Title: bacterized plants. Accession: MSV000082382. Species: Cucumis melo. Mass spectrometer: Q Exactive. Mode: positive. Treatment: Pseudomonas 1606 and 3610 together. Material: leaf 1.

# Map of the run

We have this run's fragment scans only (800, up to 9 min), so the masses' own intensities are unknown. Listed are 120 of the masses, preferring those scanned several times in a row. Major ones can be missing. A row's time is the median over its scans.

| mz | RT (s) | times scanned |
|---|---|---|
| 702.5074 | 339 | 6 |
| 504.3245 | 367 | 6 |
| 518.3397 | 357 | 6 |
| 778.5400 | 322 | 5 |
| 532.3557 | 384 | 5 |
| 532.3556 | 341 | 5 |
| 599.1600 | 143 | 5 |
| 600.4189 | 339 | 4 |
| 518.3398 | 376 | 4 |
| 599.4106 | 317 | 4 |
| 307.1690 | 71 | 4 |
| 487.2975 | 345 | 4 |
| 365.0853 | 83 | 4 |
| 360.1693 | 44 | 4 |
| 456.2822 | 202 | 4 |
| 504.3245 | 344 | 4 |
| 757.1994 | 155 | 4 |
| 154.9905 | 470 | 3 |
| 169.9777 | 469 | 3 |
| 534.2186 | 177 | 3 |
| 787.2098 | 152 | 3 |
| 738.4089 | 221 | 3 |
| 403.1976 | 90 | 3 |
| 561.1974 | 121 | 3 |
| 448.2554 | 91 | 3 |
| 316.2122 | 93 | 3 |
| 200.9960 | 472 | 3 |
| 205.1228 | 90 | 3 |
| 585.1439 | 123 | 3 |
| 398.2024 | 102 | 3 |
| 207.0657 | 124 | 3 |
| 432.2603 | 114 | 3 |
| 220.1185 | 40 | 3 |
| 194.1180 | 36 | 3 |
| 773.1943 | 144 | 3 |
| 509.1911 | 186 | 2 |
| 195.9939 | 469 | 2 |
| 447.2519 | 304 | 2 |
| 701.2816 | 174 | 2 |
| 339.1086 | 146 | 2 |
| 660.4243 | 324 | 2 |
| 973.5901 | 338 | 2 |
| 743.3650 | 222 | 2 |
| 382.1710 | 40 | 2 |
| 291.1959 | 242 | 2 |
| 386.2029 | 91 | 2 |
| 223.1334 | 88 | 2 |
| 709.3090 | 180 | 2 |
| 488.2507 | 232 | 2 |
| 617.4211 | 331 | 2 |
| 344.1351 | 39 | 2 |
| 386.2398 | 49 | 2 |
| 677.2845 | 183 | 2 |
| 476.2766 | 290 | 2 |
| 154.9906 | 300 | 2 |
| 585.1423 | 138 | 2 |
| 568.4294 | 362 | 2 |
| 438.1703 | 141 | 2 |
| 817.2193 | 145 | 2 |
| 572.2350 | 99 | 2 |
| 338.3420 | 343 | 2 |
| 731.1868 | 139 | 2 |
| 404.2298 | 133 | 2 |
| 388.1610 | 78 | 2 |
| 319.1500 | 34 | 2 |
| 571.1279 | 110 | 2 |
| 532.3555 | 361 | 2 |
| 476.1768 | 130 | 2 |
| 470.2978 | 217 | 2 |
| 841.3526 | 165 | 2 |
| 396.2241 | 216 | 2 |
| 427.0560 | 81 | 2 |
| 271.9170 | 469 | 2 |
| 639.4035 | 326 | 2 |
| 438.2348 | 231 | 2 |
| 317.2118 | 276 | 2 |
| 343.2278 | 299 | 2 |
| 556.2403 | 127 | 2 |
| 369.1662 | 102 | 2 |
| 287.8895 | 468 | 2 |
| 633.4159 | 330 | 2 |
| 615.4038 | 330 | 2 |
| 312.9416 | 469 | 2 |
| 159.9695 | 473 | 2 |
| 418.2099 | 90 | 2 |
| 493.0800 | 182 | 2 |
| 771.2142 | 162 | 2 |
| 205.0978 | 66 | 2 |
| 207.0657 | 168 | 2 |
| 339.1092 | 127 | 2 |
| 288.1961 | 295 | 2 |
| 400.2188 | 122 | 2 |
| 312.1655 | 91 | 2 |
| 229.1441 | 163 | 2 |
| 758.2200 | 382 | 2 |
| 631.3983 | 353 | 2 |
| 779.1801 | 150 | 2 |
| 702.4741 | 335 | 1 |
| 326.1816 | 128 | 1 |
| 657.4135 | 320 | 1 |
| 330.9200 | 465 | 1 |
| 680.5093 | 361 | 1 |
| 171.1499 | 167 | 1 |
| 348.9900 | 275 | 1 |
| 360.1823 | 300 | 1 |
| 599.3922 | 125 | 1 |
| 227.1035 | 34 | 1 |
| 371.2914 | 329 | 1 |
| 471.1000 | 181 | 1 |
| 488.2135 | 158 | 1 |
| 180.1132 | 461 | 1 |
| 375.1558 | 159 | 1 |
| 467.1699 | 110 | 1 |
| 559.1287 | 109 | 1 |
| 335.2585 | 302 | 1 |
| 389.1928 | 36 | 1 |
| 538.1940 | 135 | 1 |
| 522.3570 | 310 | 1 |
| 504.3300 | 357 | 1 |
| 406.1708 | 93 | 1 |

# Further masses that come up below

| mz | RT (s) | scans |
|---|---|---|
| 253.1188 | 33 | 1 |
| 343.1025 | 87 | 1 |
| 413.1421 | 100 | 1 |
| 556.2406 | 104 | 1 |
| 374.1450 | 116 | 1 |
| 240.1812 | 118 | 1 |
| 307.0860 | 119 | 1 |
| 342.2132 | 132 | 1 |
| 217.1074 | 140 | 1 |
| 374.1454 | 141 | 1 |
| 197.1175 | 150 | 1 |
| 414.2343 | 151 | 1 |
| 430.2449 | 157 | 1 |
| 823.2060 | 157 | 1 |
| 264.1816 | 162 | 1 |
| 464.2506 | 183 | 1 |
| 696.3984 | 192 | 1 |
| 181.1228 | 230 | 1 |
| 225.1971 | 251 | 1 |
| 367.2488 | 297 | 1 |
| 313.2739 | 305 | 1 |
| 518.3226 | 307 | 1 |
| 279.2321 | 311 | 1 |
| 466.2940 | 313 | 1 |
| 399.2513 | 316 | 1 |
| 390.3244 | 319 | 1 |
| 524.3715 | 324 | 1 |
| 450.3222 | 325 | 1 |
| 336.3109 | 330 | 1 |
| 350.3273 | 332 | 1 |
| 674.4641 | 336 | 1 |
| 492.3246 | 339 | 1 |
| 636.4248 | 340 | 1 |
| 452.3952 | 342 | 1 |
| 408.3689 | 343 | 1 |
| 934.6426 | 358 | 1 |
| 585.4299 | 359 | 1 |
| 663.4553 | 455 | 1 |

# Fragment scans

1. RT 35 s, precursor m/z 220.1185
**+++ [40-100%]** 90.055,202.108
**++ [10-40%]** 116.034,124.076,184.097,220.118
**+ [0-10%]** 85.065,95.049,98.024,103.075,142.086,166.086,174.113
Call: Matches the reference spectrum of pantothenic acid. Formula C9H17NO5, ion [M+H]+, structure CC(C)(CO)C(O)C(=O)NCCC(=O)O. No standard was run, so an isomer is possible.
Peak assignments:
- 220.118 C9H18NO5+ (precursor)
- 202.108 C9H16NO4+ (H2O lost)
- 184.097 C9H14NO3+ (2 H2O lost)
- 174.113 C8H16NO3+ (CH2O2 lost)
- 166.086 C9H12NO2+ (3 H2O lost)
- 142.086 C7H12NO2+ (C2H6O3 lost)
- 124.076 C7H10NO+
- 116.034 C4H6NO3+ from *C(=O)NCCC(=O)O
- 103.075 C5H11O2+ from *C(O)C(C)(C)CO
- 98.024 C4H4NO2+
- 95.049 C6H7O+
- 90.055 C3H8NO2+ (C6H10O3 lost)
- 85.065 C5H9O+ (C4H9NO4 lost)

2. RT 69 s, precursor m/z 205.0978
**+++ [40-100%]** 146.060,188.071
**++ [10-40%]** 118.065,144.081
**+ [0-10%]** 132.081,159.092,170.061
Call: Putatively Tryptophan (C11H12N2O2, [M+H]+): NC(Cc1c[nH]c2ccccc12)C(=O)O The spectrum does not separate it from O=C(O)CNCc1c[nH]c2ccccc12.
Peak assignments:
- 188.071 C11H10NO2+ (NH3 lost)
- 170.061 C11H8NO+ (H2O + NH3 lost)
- 159.092 C10H11N2+ (CH2O2 lost)
- 146.060 C9H8NO+ (C2H5NO lost)
- 144.081 C10H10N+ (CH3NO2 lost)
- 132.081 C9H10N+ (C2H3NO2 lost)
- 118.065 C8H8N+ (C3H5NO2 lost)

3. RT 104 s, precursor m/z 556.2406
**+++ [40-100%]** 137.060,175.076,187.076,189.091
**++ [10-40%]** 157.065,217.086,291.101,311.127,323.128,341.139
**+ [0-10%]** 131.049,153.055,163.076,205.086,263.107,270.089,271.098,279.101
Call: C26H34O12, [M+NH4]+, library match (level 2). SMILES OCC1OC(Oc2ccc(C3OCC(C(O)c4ccc(O)c(OC)c4)C3CO)cc2OC)C(O)C(O)C1O A positional isomer or stereoisomer could give the same spectrum.
Peak assignments:
- 291.101 C19H15O3+
- 279.101 C18H15O3+
- 271.098 C16H15O4+
- 217.086 C13H13O3+
- 205.086 C12H13O3+
- 189.091 C12H13O2+
- 187.076 C12H11O2+
- 175.076 C11H11O2+
- 163.076 C10H11O2+
- 157.065 C11H9O+
- 153.055 C8H9O3+
- 137.060 C8H9O2+

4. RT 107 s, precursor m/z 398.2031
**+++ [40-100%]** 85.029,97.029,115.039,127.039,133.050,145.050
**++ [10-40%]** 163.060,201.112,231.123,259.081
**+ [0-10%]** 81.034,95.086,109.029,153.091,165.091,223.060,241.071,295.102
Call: [M+NH4]+ of C16H28O10; a weak lead is C=C(C)CCOC1OC(COC2OCC(O)C(O)C2O)C(O)C(O)C1O or something close to it. Confidence 0.52.
Peak assignments:
- 295.102 C11H19O9+ (C5H13NO lost)
- 231.123 C11H19O5+ (C5H13NO5 lost)
- 201.112 C10H17O4+ (C6H15NO6 lost)
- 165.091 C10H13O2+
- 163.060 C6H11O5+
- 153.091 C9H13O2+
- 145.050 C6H9O4+
- 133.050 C5H9O4+
- 127.039 C6H7O3+
- 115.039 C5H7O3+
- 109.029 C6H5O2+
- 97.029 C5H5O2+
- 95.086 C7H11+
- 85.029 C4H5O2+
- 81.034 C5H5O+
Possible structures for C16H28O10 [M+NH4]+ (probability):
- C=C(C)CCOC1OC(COC2OCC(O)C(O)C2O)C(O)C(O)C1O 0.08
- C=C(C)CCOC1OC(COC2OC(CO)C(O)C2O)C(O)C(O)C1O 0.05
- CCC=CCOC1OC(COC2OCC(O)C(O)C2O)C(O)C(O)C1O 0.05
- none of these 0.82

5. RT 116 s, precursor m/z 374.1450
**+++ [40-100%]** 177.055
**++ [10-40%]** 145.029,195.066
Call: [M+NH4]+ of C16H20O9; a weak lead is COc1cc(C=CC(=O)O)ccc1OC1OC(CO)C(O)C(O)C1O or something close to it. Confidence 0.61.
Peak assignments:
- 195.066 C10H11O4+ (C6H13NO5 lost)
- 177.055 C10H9O3+ (C6H15NO6 lost)
- 145.029 C9H5O2+

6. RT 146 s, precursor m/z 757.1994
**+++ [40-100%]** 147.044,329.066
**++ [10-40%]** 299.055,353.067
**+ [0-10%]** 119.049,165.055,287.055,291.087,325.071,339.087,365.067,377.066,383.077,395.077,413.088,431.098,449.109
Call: [M+H]+ of C36H36O18: Isoorientin 2''-[p-coumaroyl-(->6)-glucoside], O=C(C=Cc1ccc(O)cc1)OCC1OC(OC2C(c3c(O)cc4oc(-c5ccc(O)c(O)c5)cc(=O)c4c3O)OC(CO)C(O)C2O)C(O)C(O)C1O, or an isomer much like it. Confidence 0.99.
Peak assignments:
- 449.109 C21H21O11+
- 431.098 C21H19O10+
- 413.088 C21H17O9+
- 395.077 C21H15O8+
- 383.077 C20H15O8+
- 353.067 C19H13O7+
- 329.066 C17H13O7+
- 325.071 C18H13O6+
- 299.055 C16H11O6+
- 291.087 C15H15O6+
- 147.044 C9H7O2+
- 119.049 C8H7O+
Possible structures for C36H36O18 [M+H]+ (probability):
- Isoorientin 2''-[p-coumaroyl-(->6)-glucoside], O=C(C=Cc1ccc(O)cc1)OCC1OC(OC2C(c3c(O)cc4oc(-c5ccc(O)c(O)c5)cc(=O)c4c3O)OC(CO)C(O)C2O)C(O)C(O)C1O 0.10
- O=C(C=Cc1ccc(O)cc1)OCC1OC(Oc2cc3oc(-c4ccc(O)c(O)c4)cc(=O)c3c(O)c2C2OC(CO)C(O)C(O)C2O)C(O)C(O)C1O (in silico) 0.07
- none of these 0.83

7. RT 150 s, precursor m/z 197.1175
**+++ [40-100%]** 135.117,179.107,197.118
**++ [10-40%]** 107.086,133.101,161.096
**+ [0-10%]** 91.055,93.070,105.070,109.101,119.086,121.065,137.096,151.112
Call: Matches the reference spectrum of Loliolide. Formula C11H16O3, ion [M+H]+, structure CC1(C)CC(O)CC2(C)OC(=O)C=C12.
Peak assignments:
- 197.118 C11H17O3+ (precursor)
- 179.107 C11H15O2+ (H2O lost)
- 161.096 C11H13O+ (2 H2O lost)
- 151.112 C10H15O+ (CH2O2 lost)
- 137.096 C9H13O+ (C2H4O2 lost)
- 135.117 C10H15+ (CH2O3 lost)
- 133.101 C10H13+ (CH2O2 + H2O lost)
- 121.065 C8H9O+ (C3H8O2 lost)
- 119.086 C9H11+ (C2H6O3 lost)
- 109.101 C8H13+ (C3H4O3 lost)
- 107.086 C8H11+ (C3H6O3 lost)
- 105.070 C8H9+ (C3H8O3 lost)
- 93.070 C7H9+ (C4H8O3 lost)
- 91.055 C7H7+ (C4H10O3 lost)

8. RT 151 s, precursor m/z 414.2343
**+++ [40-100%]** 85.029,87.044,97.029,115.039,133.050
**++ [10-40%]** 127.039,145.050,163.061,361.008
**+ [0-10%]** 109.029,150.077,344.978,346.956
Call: [M+NH4]+ of C17H32O10; a weak lead is hexyl 6-O-pentopyranosylhexopyranoside, CCCCCCOC1OC(COC2OCC(O)C(O)C2O)C(O)C(O)C1O or something close to it. Confidence 0.53.
Peak assignments:
- 163.061 C6H11O5+
- 150.077 C5H12NO4+
- 145.050 C6H9O4+
- 133.050 C5H9O4+
- 127.039 C6H7O3+
- 115.039 C5H7O3+
- 97.029 C5H5O2+
- 87.044 C4H7O2+
- 85.029 C4H5O2+
Possible structures for C17H32O10 [M+NH4]+ (probability):
- hexyl 6-O-pentopyranosylhexopyranoside, CCCCCCOC1OC(COC2OCC(O)C(O)C2O)C(O)C(O)C1O 0.42
- 1-Hexanol arabinosylglucoside, CCCCCCOC1OC(COC2OC(CO)C(O)C2O)C(O)C(O)C1O 0.09
- none of these 0.49

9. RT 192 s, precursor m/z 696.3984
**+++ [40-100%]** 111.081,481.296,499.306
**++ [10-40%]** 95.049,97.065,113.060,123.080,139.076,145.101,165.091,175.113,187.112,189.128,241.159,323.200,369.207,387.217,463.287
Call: [M+NH4]+ of C36H54O12. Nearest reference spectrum arvenin III, CC(C)(O)C=CC(=O)C(C)(O)C1C(O)CC2(C)C3CC=C4C(CC(OC5OC(CO)C(O)C(O)C5O)C(=O)C4(C)C)C3(C)C(=O)CC12C; the fit is partial, so an isomer is as likely.
Peak assignments:
- 499.306 C30H43O6+ (C6H15NO6 lost)
- 387.217 C23H31O5+
- 369.207 C23H29O4+
- 241.159 C17H21O+
- 189.128 C13H17O+
- 187.112 C13H15O+
- 175.113 C12H15O+
- 145.101 C11H13+
- 139.076 C8H11O2+
- 123.080 C8H11O+
- 113.060 C6H9O2+
- 111.081 C7H11O+
- 97.065 C6H9O+
- 95.049 C6H7O+

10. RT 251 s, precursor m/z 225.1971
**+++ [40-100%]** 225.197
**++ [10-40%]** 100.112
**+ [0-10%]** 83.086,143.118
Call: [M+H]+ of C13H24N2O: Dicyclohexylurea, O=C(NC1CCCCC1)NC1CCCCC1. Confidence 0.98.
Peak assignments:
- 225.197 C13H25N2O+ (precursor)
- 143.118 C7H15N2O+ from *NC(=O)NC1CCCCC1
- 100.112 C6H14N+ from *NC1CCCCC1
- 83.086 C6H11+ from *C1CCCCC1
Possible structures for C13H24N2O [M+H]+ (probability):
- Dicyclohexylurea, O=C(NC1CCCCC1)NC1CCCCC1 0.98
- none of these 0.02

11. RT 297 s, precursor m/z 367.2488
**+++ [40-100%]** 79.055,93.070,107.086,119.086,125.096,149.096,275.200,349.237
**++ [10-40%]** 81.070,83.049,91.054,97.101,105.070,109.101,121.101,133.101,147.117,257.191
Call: Tentatively the lipid MG 18:4;O (C21H34O5, [M+H]+). Confidence 0.71.
Peak assignments:
- 349.237 C21H33O4+ (H2O lost)
- 275.200 C18H27O2+ (C3H8O3 lost)
- 257.191 C18H25O+
- 149.096 C10H13O+
- 147.117 C11H15+
- 133.101 C10H13+
- 125.096 C8H13O+
- 121.101 C9H13+
- 119.086 C9H11+
- 109.101 C8H13+
- 107.086 C8H11+
- 105.070 C8H9+
- 97.101 C7H13+
- 93.070 C7H9+
- 91.054 C7H7+
- 83.049 C5H7O+
- 81.070 C6H9+
- 79.055 C6H7+

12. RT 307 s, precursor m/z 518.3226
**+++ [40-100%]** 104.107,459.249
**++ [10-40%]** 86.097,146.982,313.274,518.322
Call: Lipid LPC 16:0 (C24H50NO7P, [M+Na]+), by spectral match.
Peak assignments:
- 518.322 C24H50NNaO7P+ (precursor)
- 459.249 C21H41NaO7P+ (C3H9N lost)
- 313.274 C19H37O3+
- 146.982 C2H5NaO4P+
- 104.107 C5H14NO+
- 86.097 C5H12N+

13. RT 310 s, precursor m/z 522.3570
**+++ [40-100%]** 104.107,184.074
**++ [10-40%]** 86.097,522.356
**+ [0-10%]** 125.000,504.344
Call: Fragments are those of a lysophosphatidylcholine. Mass fits LPC 18:1, C26H52NO7P, as [M+H]+.
Peak assignments:
- 522.356 C26H53NO7P+ (precursor)
- 504.344 C26H51NO6P+ (H2O lost)
- 184.074 C5H15NO4P+
- 125.000 C2H6O4P+
- 104.107 C5H14NO+
- 86.097 C5H12N+

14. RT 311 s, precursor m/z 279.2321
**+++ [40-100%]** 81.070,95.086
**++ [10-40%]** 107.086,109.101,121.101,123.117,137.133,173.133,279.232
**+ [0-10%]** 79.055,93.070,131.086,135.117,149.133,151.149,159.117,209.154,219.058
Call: FA 18:3, C18H30O2, [M+H]+ (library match). Double-bond position and branching are not determined.
Peak assignments:
- 279.232 C18H31O2+ (precursor)
- 209.154 C13H21O2+ (C5H10 lost)
- 151.149 C11H19+ (C7H12O2 lost)
- 149.133 C11H17+ (C7H14O2 lost)
- 137.133 C10H17+ (C8H14O2 lost)
- 135.117 C10H15+ (C8H16O2 lost)
- 131.086 C10H11+
- 123.117 C9H15+ (C9H16O2 lost)
- 121.101 C9H13+ (C9H18O2 lost)
- 109.101 C8H13+ (C10H18O2 lost)
- 107.086 C8H11+ (C10H20O2 lost)
- 95.086 C7H11+ (C11H20O2 lost)
- 93.070 C7H9+ (C11H22O2 lost)
- 81.070 C6H9+ (C12H22O2 lost)
- 79.055 C6H7+

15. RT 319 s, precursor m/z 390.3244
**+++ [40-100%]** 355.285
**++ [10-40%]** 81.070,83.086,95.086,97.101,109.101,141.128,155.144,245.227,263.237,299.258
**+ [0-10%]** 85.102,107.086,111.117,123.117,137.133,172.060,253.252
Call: Likely the lipid MG 18:1;O (C21H40O5, [M+NH4]+). Confidence 0.74.
Peak assignments:
- 355.285 C21H39O4+ (H2O + NH3 lost)
- 299.258 C18H35O3+ (C3H9NO2 lost)
- 263.237 C18H31O+
- 253.252 C17H33O+ (C4H11NO4 lost)
- 245.227 C18H29+
- 155.144 C10H19O+
- 141.128 C9H17O+
- 137.133 C10H17+
- 123.117 C9H15+
- 111.117 C8H15+
- 109.101 C8H13+
- 107.086 C8H11+
- 97.101 C7H13+
- 95.086 C7H11+
- 85.102 C6H13+
- 83.086 C6H11+
- 81.070 C6H9+

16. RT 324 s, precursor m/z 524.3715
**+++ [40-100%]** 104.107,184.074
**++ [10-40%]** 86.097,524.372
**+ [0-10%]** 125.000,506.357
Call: [M+H]+ of LPC 18:0, C26H54NO7P (rule-based lipid annotation).
Peak assignments:
- 524.372 C26H55NO7P+ (precursor)
- 184.074 C5H15NO4P+
- 125.000 C2H6O4P+
- 104.107 C5H14NO+
- 86.097 C5H12N+

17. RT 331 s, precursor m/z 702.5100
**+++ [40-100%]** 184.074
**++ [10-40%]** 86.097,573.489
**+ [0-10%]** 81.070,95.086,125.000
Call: Lipid: PC 30:2 (C38H72NO8P, [M+H]+).
Peak assignments:
- 573.489 C37H65O4+
- 184.074 C5H15NO4P+
- 125.000 C2H6O4P+
- 95.086 C7H11+
- 86.097 C5H12N+
- 81.070 C6H9+

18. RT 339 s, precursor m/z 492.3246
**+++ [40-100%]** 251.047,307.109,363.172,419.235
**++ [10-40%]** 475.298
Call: [M+NH4]+ of C28H43O4P; best candidate, uncertain: bis(2,4-ditert-butylphenyl) hydrogen phosphate, CC(C)(C)c1ccc(OP(=O)(O)Oc2ccc(C(C)(C)C)cc2C(C)(C)C)c(C(C)(C)C)c1. Confidence 0.63. Class: Organic phosphoric acids and derivatives.
Peak assignments:
- 475.298 C28H44O4P+ (NH3 lost)
- 419.235 C24H36O4P+ (C4H11N lost)
- 363.172 C20H28O4P+ (C8H19N lost)
- 307.109 C16H20O4P+ (C12H27N lost)
- 251.047 C12H12O4P+
Possible structures for C28H43O4P [M+NH4]+ (probability):
- bis(2,4-ditert-butylphenyl) hydrogen phosphate, CC(C)(C)c1ccc(OP(=O)(O)Oc2ccc(C(C)(C)C)cc2C(C)(C)C)c(C(C)(C)C)c1 0.63
- bis(2,6-ditert-butylphenyl) hydrogen phosphate, CC(C)(C)c1cccc(C(C)(C)C)c1OP(=O)(O)Oc1c(C(C)(C)C)cccc1C(C)(C)C 0.04
- bis(3,5-ditert-butylphenyl) hydrogen phosphate, CC(C)(C)c1cc(OP(=O)(O)Oc2cc(C(C)(C)C)cc(C(C)(C)C)c2)cc(C(C)(C)C)c1 0.03
- none of these 0.30

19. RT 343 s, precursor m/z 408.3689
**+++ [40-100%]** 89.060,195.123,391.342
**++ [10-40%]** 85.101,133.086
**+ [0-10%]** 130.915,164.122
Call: [M+NH4]+ of C22H46O5; a weak lead is 2-[2-[2-(2-tetradecoxyethoxy)ethoxy]ethoxy]ethanol, CCCCCCCCCCCCCCOCCOCCOCCOCCO or something close to it. Confidence 0.67. Class: Organooxygen compounds.
Peak assignments:
- 391.342 C22H47O5+ (NH3 lost)
- 195.123 C8H19O5+
- 85.101 C6H13+

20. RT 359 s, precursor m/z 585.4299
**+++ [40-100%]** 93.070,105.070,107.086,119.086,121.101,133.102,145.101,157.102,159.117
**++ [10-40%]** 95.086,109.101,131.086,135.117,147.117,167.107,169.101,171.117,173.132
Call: Tentative: Antheraxanthin (C40H56O3, [M+H]+), CC(C=CC=C(C)C=CC1=C(C)CC(O)CC1(C)C)=CC=CC=C(C)C=CC=C(C)C=CC12OC1(C)CC(O)CC2(C)C, or a close isomer.
Peak assignments:
- 173.132 C13H17+
- 171.117 C13H15+
- 169.101 C13H13+
- 159.117 C12H15+
- 157.102 C12H13+
- 147.117 C11H15+
- 145.101 C11H13+
- 135.117 C10H15+
- 133.102 C10H13+
- 131.086 C10H11+
- 121.101 C9H13+
- 119.086 C9H11+
- 109.101 C8H13+
- 107.086 C8H11+
- 105.070 C8H9+
- 95.086 C7H11+
- 93.070 C7H9+

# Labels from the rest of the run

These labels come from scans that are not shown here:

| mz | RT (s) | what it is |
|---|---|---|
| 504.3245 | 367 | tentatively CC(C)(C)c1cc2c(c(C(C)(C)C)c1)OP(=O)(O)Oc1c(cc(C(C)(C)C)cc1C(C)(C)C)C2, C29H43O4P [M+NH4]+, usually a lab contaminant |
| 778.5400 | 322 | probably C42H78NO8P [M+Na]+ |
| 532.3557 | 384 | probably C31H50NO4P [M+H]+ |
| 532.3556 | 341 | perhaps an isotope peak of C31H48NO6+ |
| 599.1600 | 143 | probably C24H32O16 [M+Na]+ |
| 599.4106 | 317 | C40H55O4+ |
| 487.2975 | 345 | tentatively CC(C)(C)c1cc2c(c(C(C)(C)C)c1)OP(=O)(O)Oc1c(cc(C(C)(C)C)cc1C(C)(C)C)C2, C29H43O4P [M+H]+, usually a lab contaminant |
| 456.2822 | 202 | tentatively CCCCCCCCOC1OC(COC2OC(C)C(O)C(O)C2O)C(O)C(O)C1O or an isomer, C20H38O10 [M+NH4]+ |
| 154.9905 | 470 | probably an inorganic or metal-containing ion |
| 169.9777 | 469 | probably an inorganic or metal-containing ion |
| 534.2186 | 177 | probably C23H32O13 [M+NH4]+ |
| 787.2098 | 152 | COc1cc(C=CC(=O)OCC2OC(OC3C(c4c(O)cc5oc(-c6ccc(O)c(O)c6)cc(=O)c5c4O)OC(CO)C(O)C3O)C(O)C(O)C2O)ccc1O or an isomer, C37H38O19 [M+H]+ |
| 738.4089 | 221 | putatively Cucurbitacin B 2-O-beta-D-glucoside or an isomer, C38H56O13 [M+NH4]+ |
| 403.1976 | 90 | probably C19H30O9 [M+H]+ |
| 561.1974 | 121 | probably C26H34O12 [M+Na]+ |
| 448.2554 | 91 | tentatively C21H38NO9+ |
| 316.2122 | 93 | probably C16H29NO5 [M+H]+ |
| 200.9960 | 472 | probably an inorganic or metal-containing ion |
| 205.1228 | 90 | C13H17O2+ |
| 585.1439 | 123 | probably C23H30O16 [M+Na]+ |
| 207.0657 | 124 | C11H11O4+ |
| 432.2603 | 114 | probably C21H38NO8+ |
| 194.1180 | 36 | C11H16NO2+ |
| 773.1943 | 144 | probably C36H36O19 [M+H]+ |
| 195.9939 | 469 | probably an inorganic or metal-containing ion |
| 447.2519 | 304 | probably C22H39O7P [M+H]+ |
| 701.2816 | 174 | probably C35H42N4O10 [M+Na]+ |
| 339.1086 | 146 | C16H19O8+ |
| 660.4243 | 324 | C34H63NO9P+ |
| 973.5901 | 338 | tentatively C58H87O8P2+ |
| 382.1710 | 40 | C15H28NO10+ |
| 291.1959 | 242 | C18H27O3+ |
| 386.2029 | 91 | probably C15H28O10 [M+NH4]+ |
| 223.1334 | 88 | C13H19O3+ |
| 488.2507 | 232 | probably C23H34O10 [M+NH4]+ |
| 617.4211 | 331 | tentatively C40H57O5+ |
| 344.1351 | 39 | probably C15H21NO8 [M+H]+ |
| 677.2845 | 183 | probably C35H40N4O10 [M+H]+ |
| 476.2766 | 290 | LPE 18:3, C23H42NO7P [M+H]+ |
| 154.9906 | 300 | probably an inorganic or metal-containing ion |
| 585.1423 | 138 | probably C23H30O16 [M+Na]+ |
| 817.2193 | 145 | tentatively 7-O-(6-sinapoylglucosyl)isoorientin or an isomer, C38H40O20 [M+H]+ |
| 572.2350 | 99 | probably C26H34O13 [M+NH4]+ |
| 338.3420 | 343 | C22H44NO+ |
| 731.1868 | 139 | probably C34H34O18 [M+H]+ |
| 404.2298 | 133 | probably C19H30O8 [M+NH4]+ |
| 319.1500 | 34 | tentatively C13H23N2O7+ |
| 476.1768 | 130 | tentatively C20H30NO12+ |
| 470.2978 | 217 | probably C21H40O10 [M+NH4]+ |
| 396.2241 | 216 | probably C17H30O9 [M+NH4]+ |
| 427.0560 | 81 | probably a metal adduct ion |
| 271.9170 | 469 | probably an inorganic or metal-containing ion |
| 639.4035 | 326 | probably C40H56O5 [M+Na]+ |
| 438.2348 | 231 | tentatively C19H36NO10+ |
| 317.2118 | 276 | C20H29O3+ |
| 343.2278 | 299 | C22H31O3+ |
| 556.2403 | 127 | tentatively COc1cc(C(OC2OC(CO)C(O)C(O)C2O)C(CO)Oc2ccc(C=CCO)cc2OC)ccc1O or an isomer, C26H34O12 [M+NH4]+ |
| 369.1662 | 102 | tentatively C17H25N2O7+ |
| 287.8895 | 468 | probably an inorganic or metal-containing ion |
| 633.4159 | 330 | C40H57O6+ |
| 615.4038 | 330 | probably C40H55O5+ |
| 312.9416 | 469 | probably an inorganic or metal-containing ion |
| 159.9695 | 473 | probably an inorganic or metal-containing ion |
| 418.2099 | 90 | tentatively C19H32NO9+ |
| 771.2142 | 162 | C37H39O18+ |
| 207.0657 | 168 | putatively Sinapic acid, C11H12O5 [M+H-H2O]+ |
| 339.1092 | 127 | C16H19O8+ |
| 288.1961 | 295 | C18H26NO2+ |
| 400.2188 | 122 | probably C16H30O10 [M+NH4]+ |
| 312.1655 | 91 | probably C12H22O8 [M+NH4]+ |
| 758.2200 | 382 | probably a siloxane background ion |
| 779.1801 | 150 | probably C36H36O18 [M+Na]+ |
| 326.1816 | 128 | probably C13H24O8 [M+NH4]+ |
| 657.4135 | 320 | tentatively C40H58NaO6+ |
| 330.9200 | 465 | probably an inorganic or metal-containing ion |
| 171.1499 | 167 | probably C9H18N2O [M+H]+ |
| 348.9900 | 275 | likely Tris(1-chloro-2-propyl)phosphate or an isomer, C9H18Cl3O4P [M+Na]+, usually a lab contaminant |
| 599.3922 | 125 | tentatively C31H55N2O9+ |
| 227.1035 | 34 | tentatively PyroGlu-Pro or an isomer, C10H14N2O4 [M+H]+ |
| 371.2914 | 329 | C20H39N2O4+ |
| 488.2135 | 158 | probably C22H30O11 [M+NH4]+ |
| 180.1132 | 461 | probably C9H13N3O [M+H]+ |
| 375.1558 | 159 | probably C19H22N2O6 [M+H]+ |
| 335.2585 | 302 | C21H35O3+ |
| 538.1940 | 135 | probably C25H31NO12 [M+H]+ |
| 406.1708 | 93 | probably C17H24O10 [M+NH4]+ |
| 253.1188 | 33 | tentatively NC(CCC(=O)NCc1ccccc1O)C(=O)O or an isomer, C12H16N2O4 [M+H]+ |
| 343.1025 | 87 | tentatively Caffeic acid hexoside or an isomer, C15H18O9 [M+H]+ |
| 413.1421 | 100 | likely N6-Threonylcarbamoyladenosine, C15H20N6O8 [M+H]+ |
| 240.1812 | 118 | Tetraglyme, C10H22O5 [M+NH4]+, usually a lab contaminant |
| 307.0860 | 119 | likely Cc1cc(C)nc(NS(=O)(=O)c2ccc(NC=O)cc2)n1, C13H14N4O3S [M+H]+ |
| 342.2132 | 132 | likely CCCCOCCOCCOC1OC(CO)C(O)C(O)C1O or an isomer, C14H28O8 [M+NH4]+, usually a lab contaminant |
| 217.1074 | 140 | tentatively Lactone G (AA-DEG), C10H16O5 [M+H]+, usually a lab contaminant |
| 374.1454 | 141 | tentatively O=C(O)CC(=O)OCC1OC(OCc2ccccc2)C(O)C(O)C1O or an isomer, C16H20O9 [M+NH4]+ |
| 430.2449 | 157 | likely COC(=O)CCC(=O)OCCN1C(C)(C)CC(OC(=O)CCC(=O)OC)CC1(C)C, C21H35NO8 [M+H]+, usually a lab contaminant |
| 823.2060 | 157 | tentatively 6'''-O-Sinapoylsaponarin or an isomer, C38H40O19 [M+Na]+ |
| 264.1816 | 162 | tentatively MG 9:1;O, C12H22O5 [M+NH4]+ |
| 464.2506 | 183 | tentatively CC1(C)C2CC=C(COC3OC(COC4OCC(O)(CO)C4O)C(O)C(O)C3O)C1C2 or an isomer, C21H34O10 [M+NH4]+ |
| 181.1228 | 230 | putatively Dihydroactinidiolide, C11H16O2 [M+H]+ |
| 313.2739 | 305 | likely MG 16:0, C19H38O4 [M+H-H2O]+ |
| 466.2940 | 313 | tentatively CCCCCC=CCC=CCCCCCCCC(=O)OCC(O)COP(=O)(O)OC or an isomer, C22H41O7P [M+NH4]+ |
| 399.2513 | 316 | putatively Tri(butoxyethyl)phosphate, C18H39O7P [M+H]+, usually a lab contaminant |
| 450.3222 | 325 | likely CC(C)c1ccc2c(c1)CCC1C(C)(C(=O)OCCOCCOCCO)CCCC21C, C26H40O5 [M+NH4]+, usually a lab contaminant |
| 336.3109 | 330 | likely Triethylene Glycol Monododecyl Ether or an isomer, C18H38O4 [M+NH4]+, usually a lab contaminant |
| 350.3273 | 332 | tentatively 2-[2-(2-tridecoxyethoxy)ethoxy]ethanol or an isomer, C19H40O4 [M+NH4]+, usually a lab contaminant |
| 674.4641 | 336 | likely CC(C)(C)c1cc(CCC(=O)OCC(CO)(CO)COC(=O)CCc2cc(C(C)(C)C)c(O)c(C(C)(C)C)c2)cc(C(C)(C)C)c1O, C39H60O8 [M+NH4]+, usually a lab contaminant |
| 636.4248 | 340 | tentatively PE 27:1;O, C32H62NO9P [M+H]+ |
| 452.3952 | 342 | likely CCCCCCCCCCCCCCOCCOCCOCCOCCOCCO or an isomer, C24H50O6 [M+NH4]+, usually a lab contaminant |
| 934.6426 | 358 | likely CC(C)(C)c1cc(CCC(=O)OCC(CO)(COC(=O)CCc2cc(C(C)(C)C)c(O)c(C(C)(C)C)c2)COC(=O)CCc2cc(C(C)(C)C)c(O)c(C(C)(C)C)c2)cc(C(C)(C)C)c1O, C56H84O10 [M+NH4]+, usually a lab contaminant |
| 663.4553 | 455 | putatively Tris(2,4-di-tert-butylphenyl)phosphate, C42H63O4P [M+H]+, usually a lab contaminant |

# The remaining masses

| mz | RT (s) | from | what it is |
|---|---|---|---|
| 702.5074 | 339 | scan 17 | PC 30:2, C38H72NO8P [M+H]+ |
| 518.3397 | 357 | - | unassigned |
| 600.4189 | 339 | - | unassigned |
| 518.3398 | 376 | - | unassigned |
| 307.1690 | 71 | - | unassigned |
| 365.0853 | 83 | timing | probably [M+Na]+ of the molecule that gives 343.1025 (tentatively Caffeic acid hexoside or an isomer) |
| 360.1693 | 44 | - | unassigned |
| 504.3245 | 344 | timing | probably [M+NH4]+ of the molecule that gives 487.2975 (C29H43O4P), usually a lab contaminant |
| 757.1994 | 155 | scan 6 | Isoorientin 2''-[p-coumaroyl-(->6)-glucoside] or an isomer, C36H36O18 [M+H]+ |
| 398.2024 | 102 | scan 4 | tentatively C=C(C)CCOC1OC(COC2OCC(O)C(O)C2O)C(O)C(O)C1O or an isomer, C16H28O10 [M+NH4]+ |
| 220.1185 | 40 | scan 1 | putatively pantothenic acid, C9H17NO5 [M+H]+ |
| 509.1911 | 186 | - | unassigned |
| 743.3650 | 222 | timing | probably [M+Na]+ of the molecule that gives 738.4089 (putatively Cucurbitacin B 2-O-beta-D-glucoside or an isomer) |
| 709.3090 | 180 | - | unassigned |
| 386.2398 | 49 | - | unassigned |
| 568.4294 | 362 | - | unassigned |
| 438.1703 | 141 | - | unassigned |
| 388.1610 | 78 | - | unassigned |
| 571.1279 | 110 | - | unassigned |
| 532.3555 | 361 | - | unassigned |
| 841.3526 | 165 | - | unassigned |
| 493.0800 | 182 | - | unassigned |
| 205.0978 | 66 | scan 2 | putatively Tryptophan or an isomer, C11H12N2O2 [M+H]+ |
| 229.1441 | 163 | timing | probably [M+H-H2O]+ of the molecule that gives 264.1816 (tentatively MG 9:1;O) |
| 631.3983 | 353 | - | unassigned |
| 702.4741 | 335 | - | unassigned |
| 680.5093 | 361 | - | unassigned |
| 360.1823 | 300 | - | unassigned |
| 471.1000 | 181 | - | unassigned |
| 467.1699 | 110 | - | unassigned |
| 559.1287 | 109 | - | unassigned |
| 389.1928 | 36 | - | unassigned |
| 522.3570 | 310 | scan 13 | LPC 18:1, C26H52NO7P [M+H]+ |
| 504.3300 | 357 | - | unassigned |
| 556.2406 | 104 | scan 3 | putatively COc1cc(C(O)C2COC(c3ccc(OC4OC(CO)C(O)C(O)C4O)c(OC)c3)C2CO)ccc1O or an isomer, C26H34O12 [M+NH4]+ |
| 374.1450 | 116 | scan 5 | tentatively COc1cc(C=CC(=O)O)ccc1OC1OC(CO)C(O)C(O)C1O or an isomer, C16H20O9 [M+NH4]+ |
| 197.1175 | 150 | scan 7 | putatively Loliolide, C11H16O3 [M+H]+ |
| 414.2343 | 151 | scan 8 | tentatively hexyl 6-O-pentopyranosylhexopyranoside or an isomer, C17H32O10 [M+NH4]+ |
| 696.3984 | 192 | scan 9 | tentatively arvenin III or an isomer, C36H54O12 [M+NH4]+ |
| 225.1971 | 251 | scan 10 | Dicyclohexylurea, C13H24N2O [M+H]+, usually a lab contaminant |
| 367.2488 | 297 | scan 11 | tentatively MG 18:4;O, C21H34O5 [M+H]+ |
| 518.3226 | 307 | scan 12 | putatively LPC 16:0, C24H50NO7P [M+Na]+ |
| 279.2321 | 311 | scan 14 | putatively FA 18:3, C18H30O2 [M+H]+ |
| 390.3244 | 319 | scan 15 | likely MG 18:1;O, C21H40O5 [M+NH4]+ |
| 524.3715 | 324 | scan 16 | LPC 18:0, C26H54NO7P [M+H]+ |
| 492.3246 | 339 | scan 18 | tentatively bis(2,4-ditert-butylphenyl) hydrogen phosphate, C28H43O4P [M+NH4]+, usually a lab contaminant |
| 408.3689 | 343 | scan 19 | tentatively 2-[2-[2-(2-tetradecoxyethoxy)ethoxy]ethoxy]ethanol or an isomer, C22H46O5 [M+NH4]+, usually a lab contaminant |
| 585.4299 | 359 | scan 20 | tentatively Antheraxanthin or an isomer, C40H56O3 [M+H]+ |

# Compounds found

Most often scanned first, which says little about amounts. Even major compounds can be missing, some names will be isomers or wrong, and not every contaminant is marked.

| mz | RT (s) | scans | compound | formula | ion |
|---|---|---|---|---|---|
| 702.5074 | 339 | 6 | PC 30:2 | C38H72NO8P | [M+H]+ |
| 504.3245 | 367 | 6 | tentatively CC(C)(C)c1cc2c(c(C(C)(C)C)c1)OP(=O)(O)Oc1c(cc(C(C)(C)C)cc1C(C)(C)C)C2, usually a lab contaminant | C29H43O4P | [M+NH4]+ |
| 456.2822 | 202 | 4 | tentatively CCCCCCCCOC1OC(COC2OC(C)C(O)C(O)C2O)C(O)C(O)C1O or an isomer | C20H38O10 | [M+NH4]+ |
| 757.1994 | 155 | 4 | Isoorientin 2''-[p-coumaroyl-(->6)-glucoside] or an isomer | C36H36O18 | [M+H]+ |
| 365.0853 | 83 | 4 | tentatively Caffeic acid hexoside or an isomer | C15H18O9 | probably [M+Na]+ |
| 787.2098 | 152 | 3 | COc1cc(C=CC(=O)OCC2OC(OC3C(c4c(O)cc5oc(-c6ccc(O)c(O)c6)cc(=O)c5c4O)OC(CO)C(O)C3O)C(O)C(O)C2O)ccc1O or an isomer | C37H38O19 | [M+H]+ |
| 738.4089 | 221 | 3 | putatively Cucurbitacin B 2-O-beta-D-glucoside or an isomer | C38H56O13 | [M+NH4]+ |
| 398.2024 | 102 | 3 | tentatively C=C(C)CCOC1OC(COC2OCC(O)C(O)C2O)C(O)C(O)C1O or an isomer | C16H28O10 | [M+NH4]+ |
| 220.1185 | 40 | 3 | putatively pantothenic acid | C9H17NO5 | [M+H]+ |
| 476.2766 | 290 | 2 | LPE 18:3 | C23H42NO7P | [M+H]+ |
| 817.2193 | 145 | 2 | tentatively 7-O-(6-sinapoylglucosyl)isoorientin or an isomer | C38H40O20 | [M+H]+ |
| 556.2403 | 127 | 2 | tentatively COc1cc(C(OC2OC(CO)C(O)C(O)C2O)C(CO)Oc2ccc(C=CCO)cc2OC)ccc1O or an isomer | C26H34O12 | [M+NH4]+ |
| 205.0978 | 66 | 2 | putatively Tryptophan or an isomer | C11H12N2O2 | [M+H]+ |
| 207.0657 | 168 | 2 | putatively Sinapic acid | C11H12O5 | [M+H-H2O]+ |
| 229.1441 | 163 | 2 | tentatively MG 9:1;O | C12H22O5 | probably [M+H-H2O]+ |
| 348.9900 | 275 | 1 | likely Tris(1-chloro-2-propyl)phosphate or an isomer, usually a lab contaminant | C9H18Cl3O4P | [M+Na]+ |
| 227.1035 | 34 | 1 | tentatively PyroGlu-Pro or an isomer | C10H14N2O4 | [M+H]+ |
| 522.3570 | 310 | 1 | LPC 18:1 | C26H52NO7P | [M+H]+ |
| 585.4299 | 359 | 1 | tentatively Antheraxanthin or an isomer | C40H56O3 | [M+H]+ |
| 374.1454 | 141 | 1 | tentatively O=C(O)CC(=O)OCC1OC(OCc2ccccc2)C(O)C(O)C1O or an isomer | C16H20O9 | [M+NH4]+ |
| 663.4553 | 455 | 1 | putatively Tris(2,4-di-tert-butylphenyl)phosphate, usually a lab contaminant | C42H63O4P | [M+H]+ |
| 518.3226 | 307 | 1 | putatively LPC 16:0 | C24H50NO7P | [M+Na]+ |
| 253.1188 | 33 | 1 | tentatively NC(CCC(=O)NCc1ccccc1O)C(=O)O or an isomer | C12H16N2O4 | [M+H]+ |
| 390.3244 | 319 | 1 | likely MG 18:1;O | C21H40O5 | [M+NH4]+ |
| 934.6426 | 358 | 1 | likely CC(C)(C)c1cc(CCC(=O)OCC(CO)(COC(=O)CCc2cc(C(C)(C)C)c(O)c(C(C)(C)C)c2)COC(=O)CCc2cc(C(C)(C)C)c(O)c(C(C)(C)C)c2)cc(C(C)(C)C)c1O, usually a lab contaminant | C56H84O10 | [M+NH4]+ |
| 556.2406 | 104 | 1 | putatively COc1cc(C(O)C2COC(c3ccc(OC4OC(CO)C(O)C(O)C4O)c(OC)c3)C2CO)ccc1O or an isomer | C26H34O12 | [M+NH4]+ |
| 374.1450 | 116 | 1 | tentatively COc1cc(C=CC(=O)O)ccc1OC1OC(CO)C(O)C(O)C1O or an isomer | C16H20O9 | [M+NH4]+ |
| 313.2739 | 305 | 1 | likely MG 16:0 | C19H38O4 | [M+H-H2O]+ |
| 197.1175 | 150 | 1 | putatively Loliolide | C11H16O3 | [M+H]+ |
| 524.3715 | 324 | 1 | LPC 18:0 | C26H54NO7P | [M+H]+ |
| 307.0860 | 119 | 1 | likely Cc1cc(C)nc(NS(=O)(=O)c2ccc(NC=O)cc2)n1 | C13H14N4O3S | [M+H]+ |
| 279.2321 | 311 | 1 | putatively FA 18:3 | C18H30O2 | [M+H]+ |
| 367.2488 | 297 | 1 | tentatively MG 18:4;O | C21H34O5 | [M+H]+ |
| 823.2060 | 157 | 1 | tentatively 6'''-O-Sinapoylsaponarin or an isomer | C38H40O19 | [M+Na]+ |
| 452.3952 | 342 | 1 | likely CCCCCCCCCCCCCCOCCOCCOCCOCCOCCO or an isomer, usually a lab contaminant | C24H50O6 | [M+NH4]+ |
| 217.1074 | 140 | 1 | tentatively Lactone G (AA-DEG), usually a lab contaminant | C10H16O5 | [M+H]+ |
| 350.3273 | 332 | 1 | tentatively 2-[2-(2-tridecoxyethoxy)ethoxy]ethanol or an isomer, usually a lab contaminant | C19H40O4 | [M+NH4]+ |
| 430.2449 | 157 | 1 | likely COC(=O)CCC(=O)OCCN1C(C)(C)CC(OC(=O)CCC(=O)OC)CC1(C)C, usually a lab contaminant | C21H35NO8 | [M+H]+ |
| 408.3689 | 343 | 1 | tentatively 2-[2-[2-(2-tetradecoxyethoxy)ethoxy]ethoxy]ethanol or an isomer, usually a lab contaminant | C22H46O5 | [M+NH4]+ |
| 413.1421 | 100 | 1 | likely N6-Threonylcarbamoyladenosine | C15H20N6O8 | [M+H]+ |
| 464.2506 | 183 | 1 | tentatively CC1(C)C2CC=C(COC3OC(COC4OCC(O)(CO)C4O)C(O)C(O)C3O)C1C2 or an isomer | C21H34O10 | [M+NH4]+ |
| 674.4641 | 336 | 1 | likely CC(C)(C)c1cc(CCC(=O)OCC(CO)(CO)COC(=O)CCc2cc(C(C)(C)C)c(O)c(C(C)(C)C)c2)cc(C(C)(C)C)c1O, usually a lab contaminant | C39H60O8 | [M+NH4]+ |
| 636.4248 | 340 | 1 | tentatively PE 27:1;O | C32H62NO9P | [M+H]+ |
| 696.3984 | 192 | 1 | tentatively arvenin III or an isomer | C36H54O12 | [M+NH4]+ |
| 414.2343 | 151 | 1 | tentatively hexyl 6-O-pentopyranosylhexopyranoside or an isomer | C17H32O10 | [M+NH4]+ |
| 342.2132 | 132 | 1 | likely CCCCOCCOCCOC1OC(CO)C(O)C(O)C1O or an isomer, usually a lab contaminant | C14H28O8 | [M+NH4]+ |
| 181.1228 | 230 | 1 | putatively Dihydroactinidiolide | C11H16O2 | [M+H]+ |
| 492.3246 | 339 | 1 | tentatively bis(2,4-ditert-butylphenyl) hydrogen phosphate, usually a lab contaminant | C28H43O4P | [M+NH4]+ |
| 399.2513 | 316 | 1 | putatively Tri(butoxyethyl)phosphate, usually a lab contaminant | C18H39O7P | [M+H]+ |
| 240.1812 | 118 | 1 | Tetraglyme, usually a lab contaminant | C10H22O5 | [M+NH4]+ |
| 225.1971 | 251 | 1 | Dicyclohexylurea, usually a lab contaminant | C13H24N2O | [M+H]+ |
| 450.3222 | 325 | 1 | likely CC(C)c1ccc2c(c1)CCC1C(C)(C(=O)OCCOCCOCCO)CCCC21C, usually a lab contaminant | C26H40O5 | [M+NH4]+ |
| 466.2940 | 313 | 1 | tentatively CCCCCC=CCC=CCCCCCCCC(=O)OCC(O)COP(=O)(O)OC or an isomer | C22H41O7P | [M+NH4]+ |
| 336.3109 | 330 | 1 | likely Triethylene Glycol Monododecyl Ether or an isomer, usually a lab contaminant | C18H38O4 | [M+NH4]+ |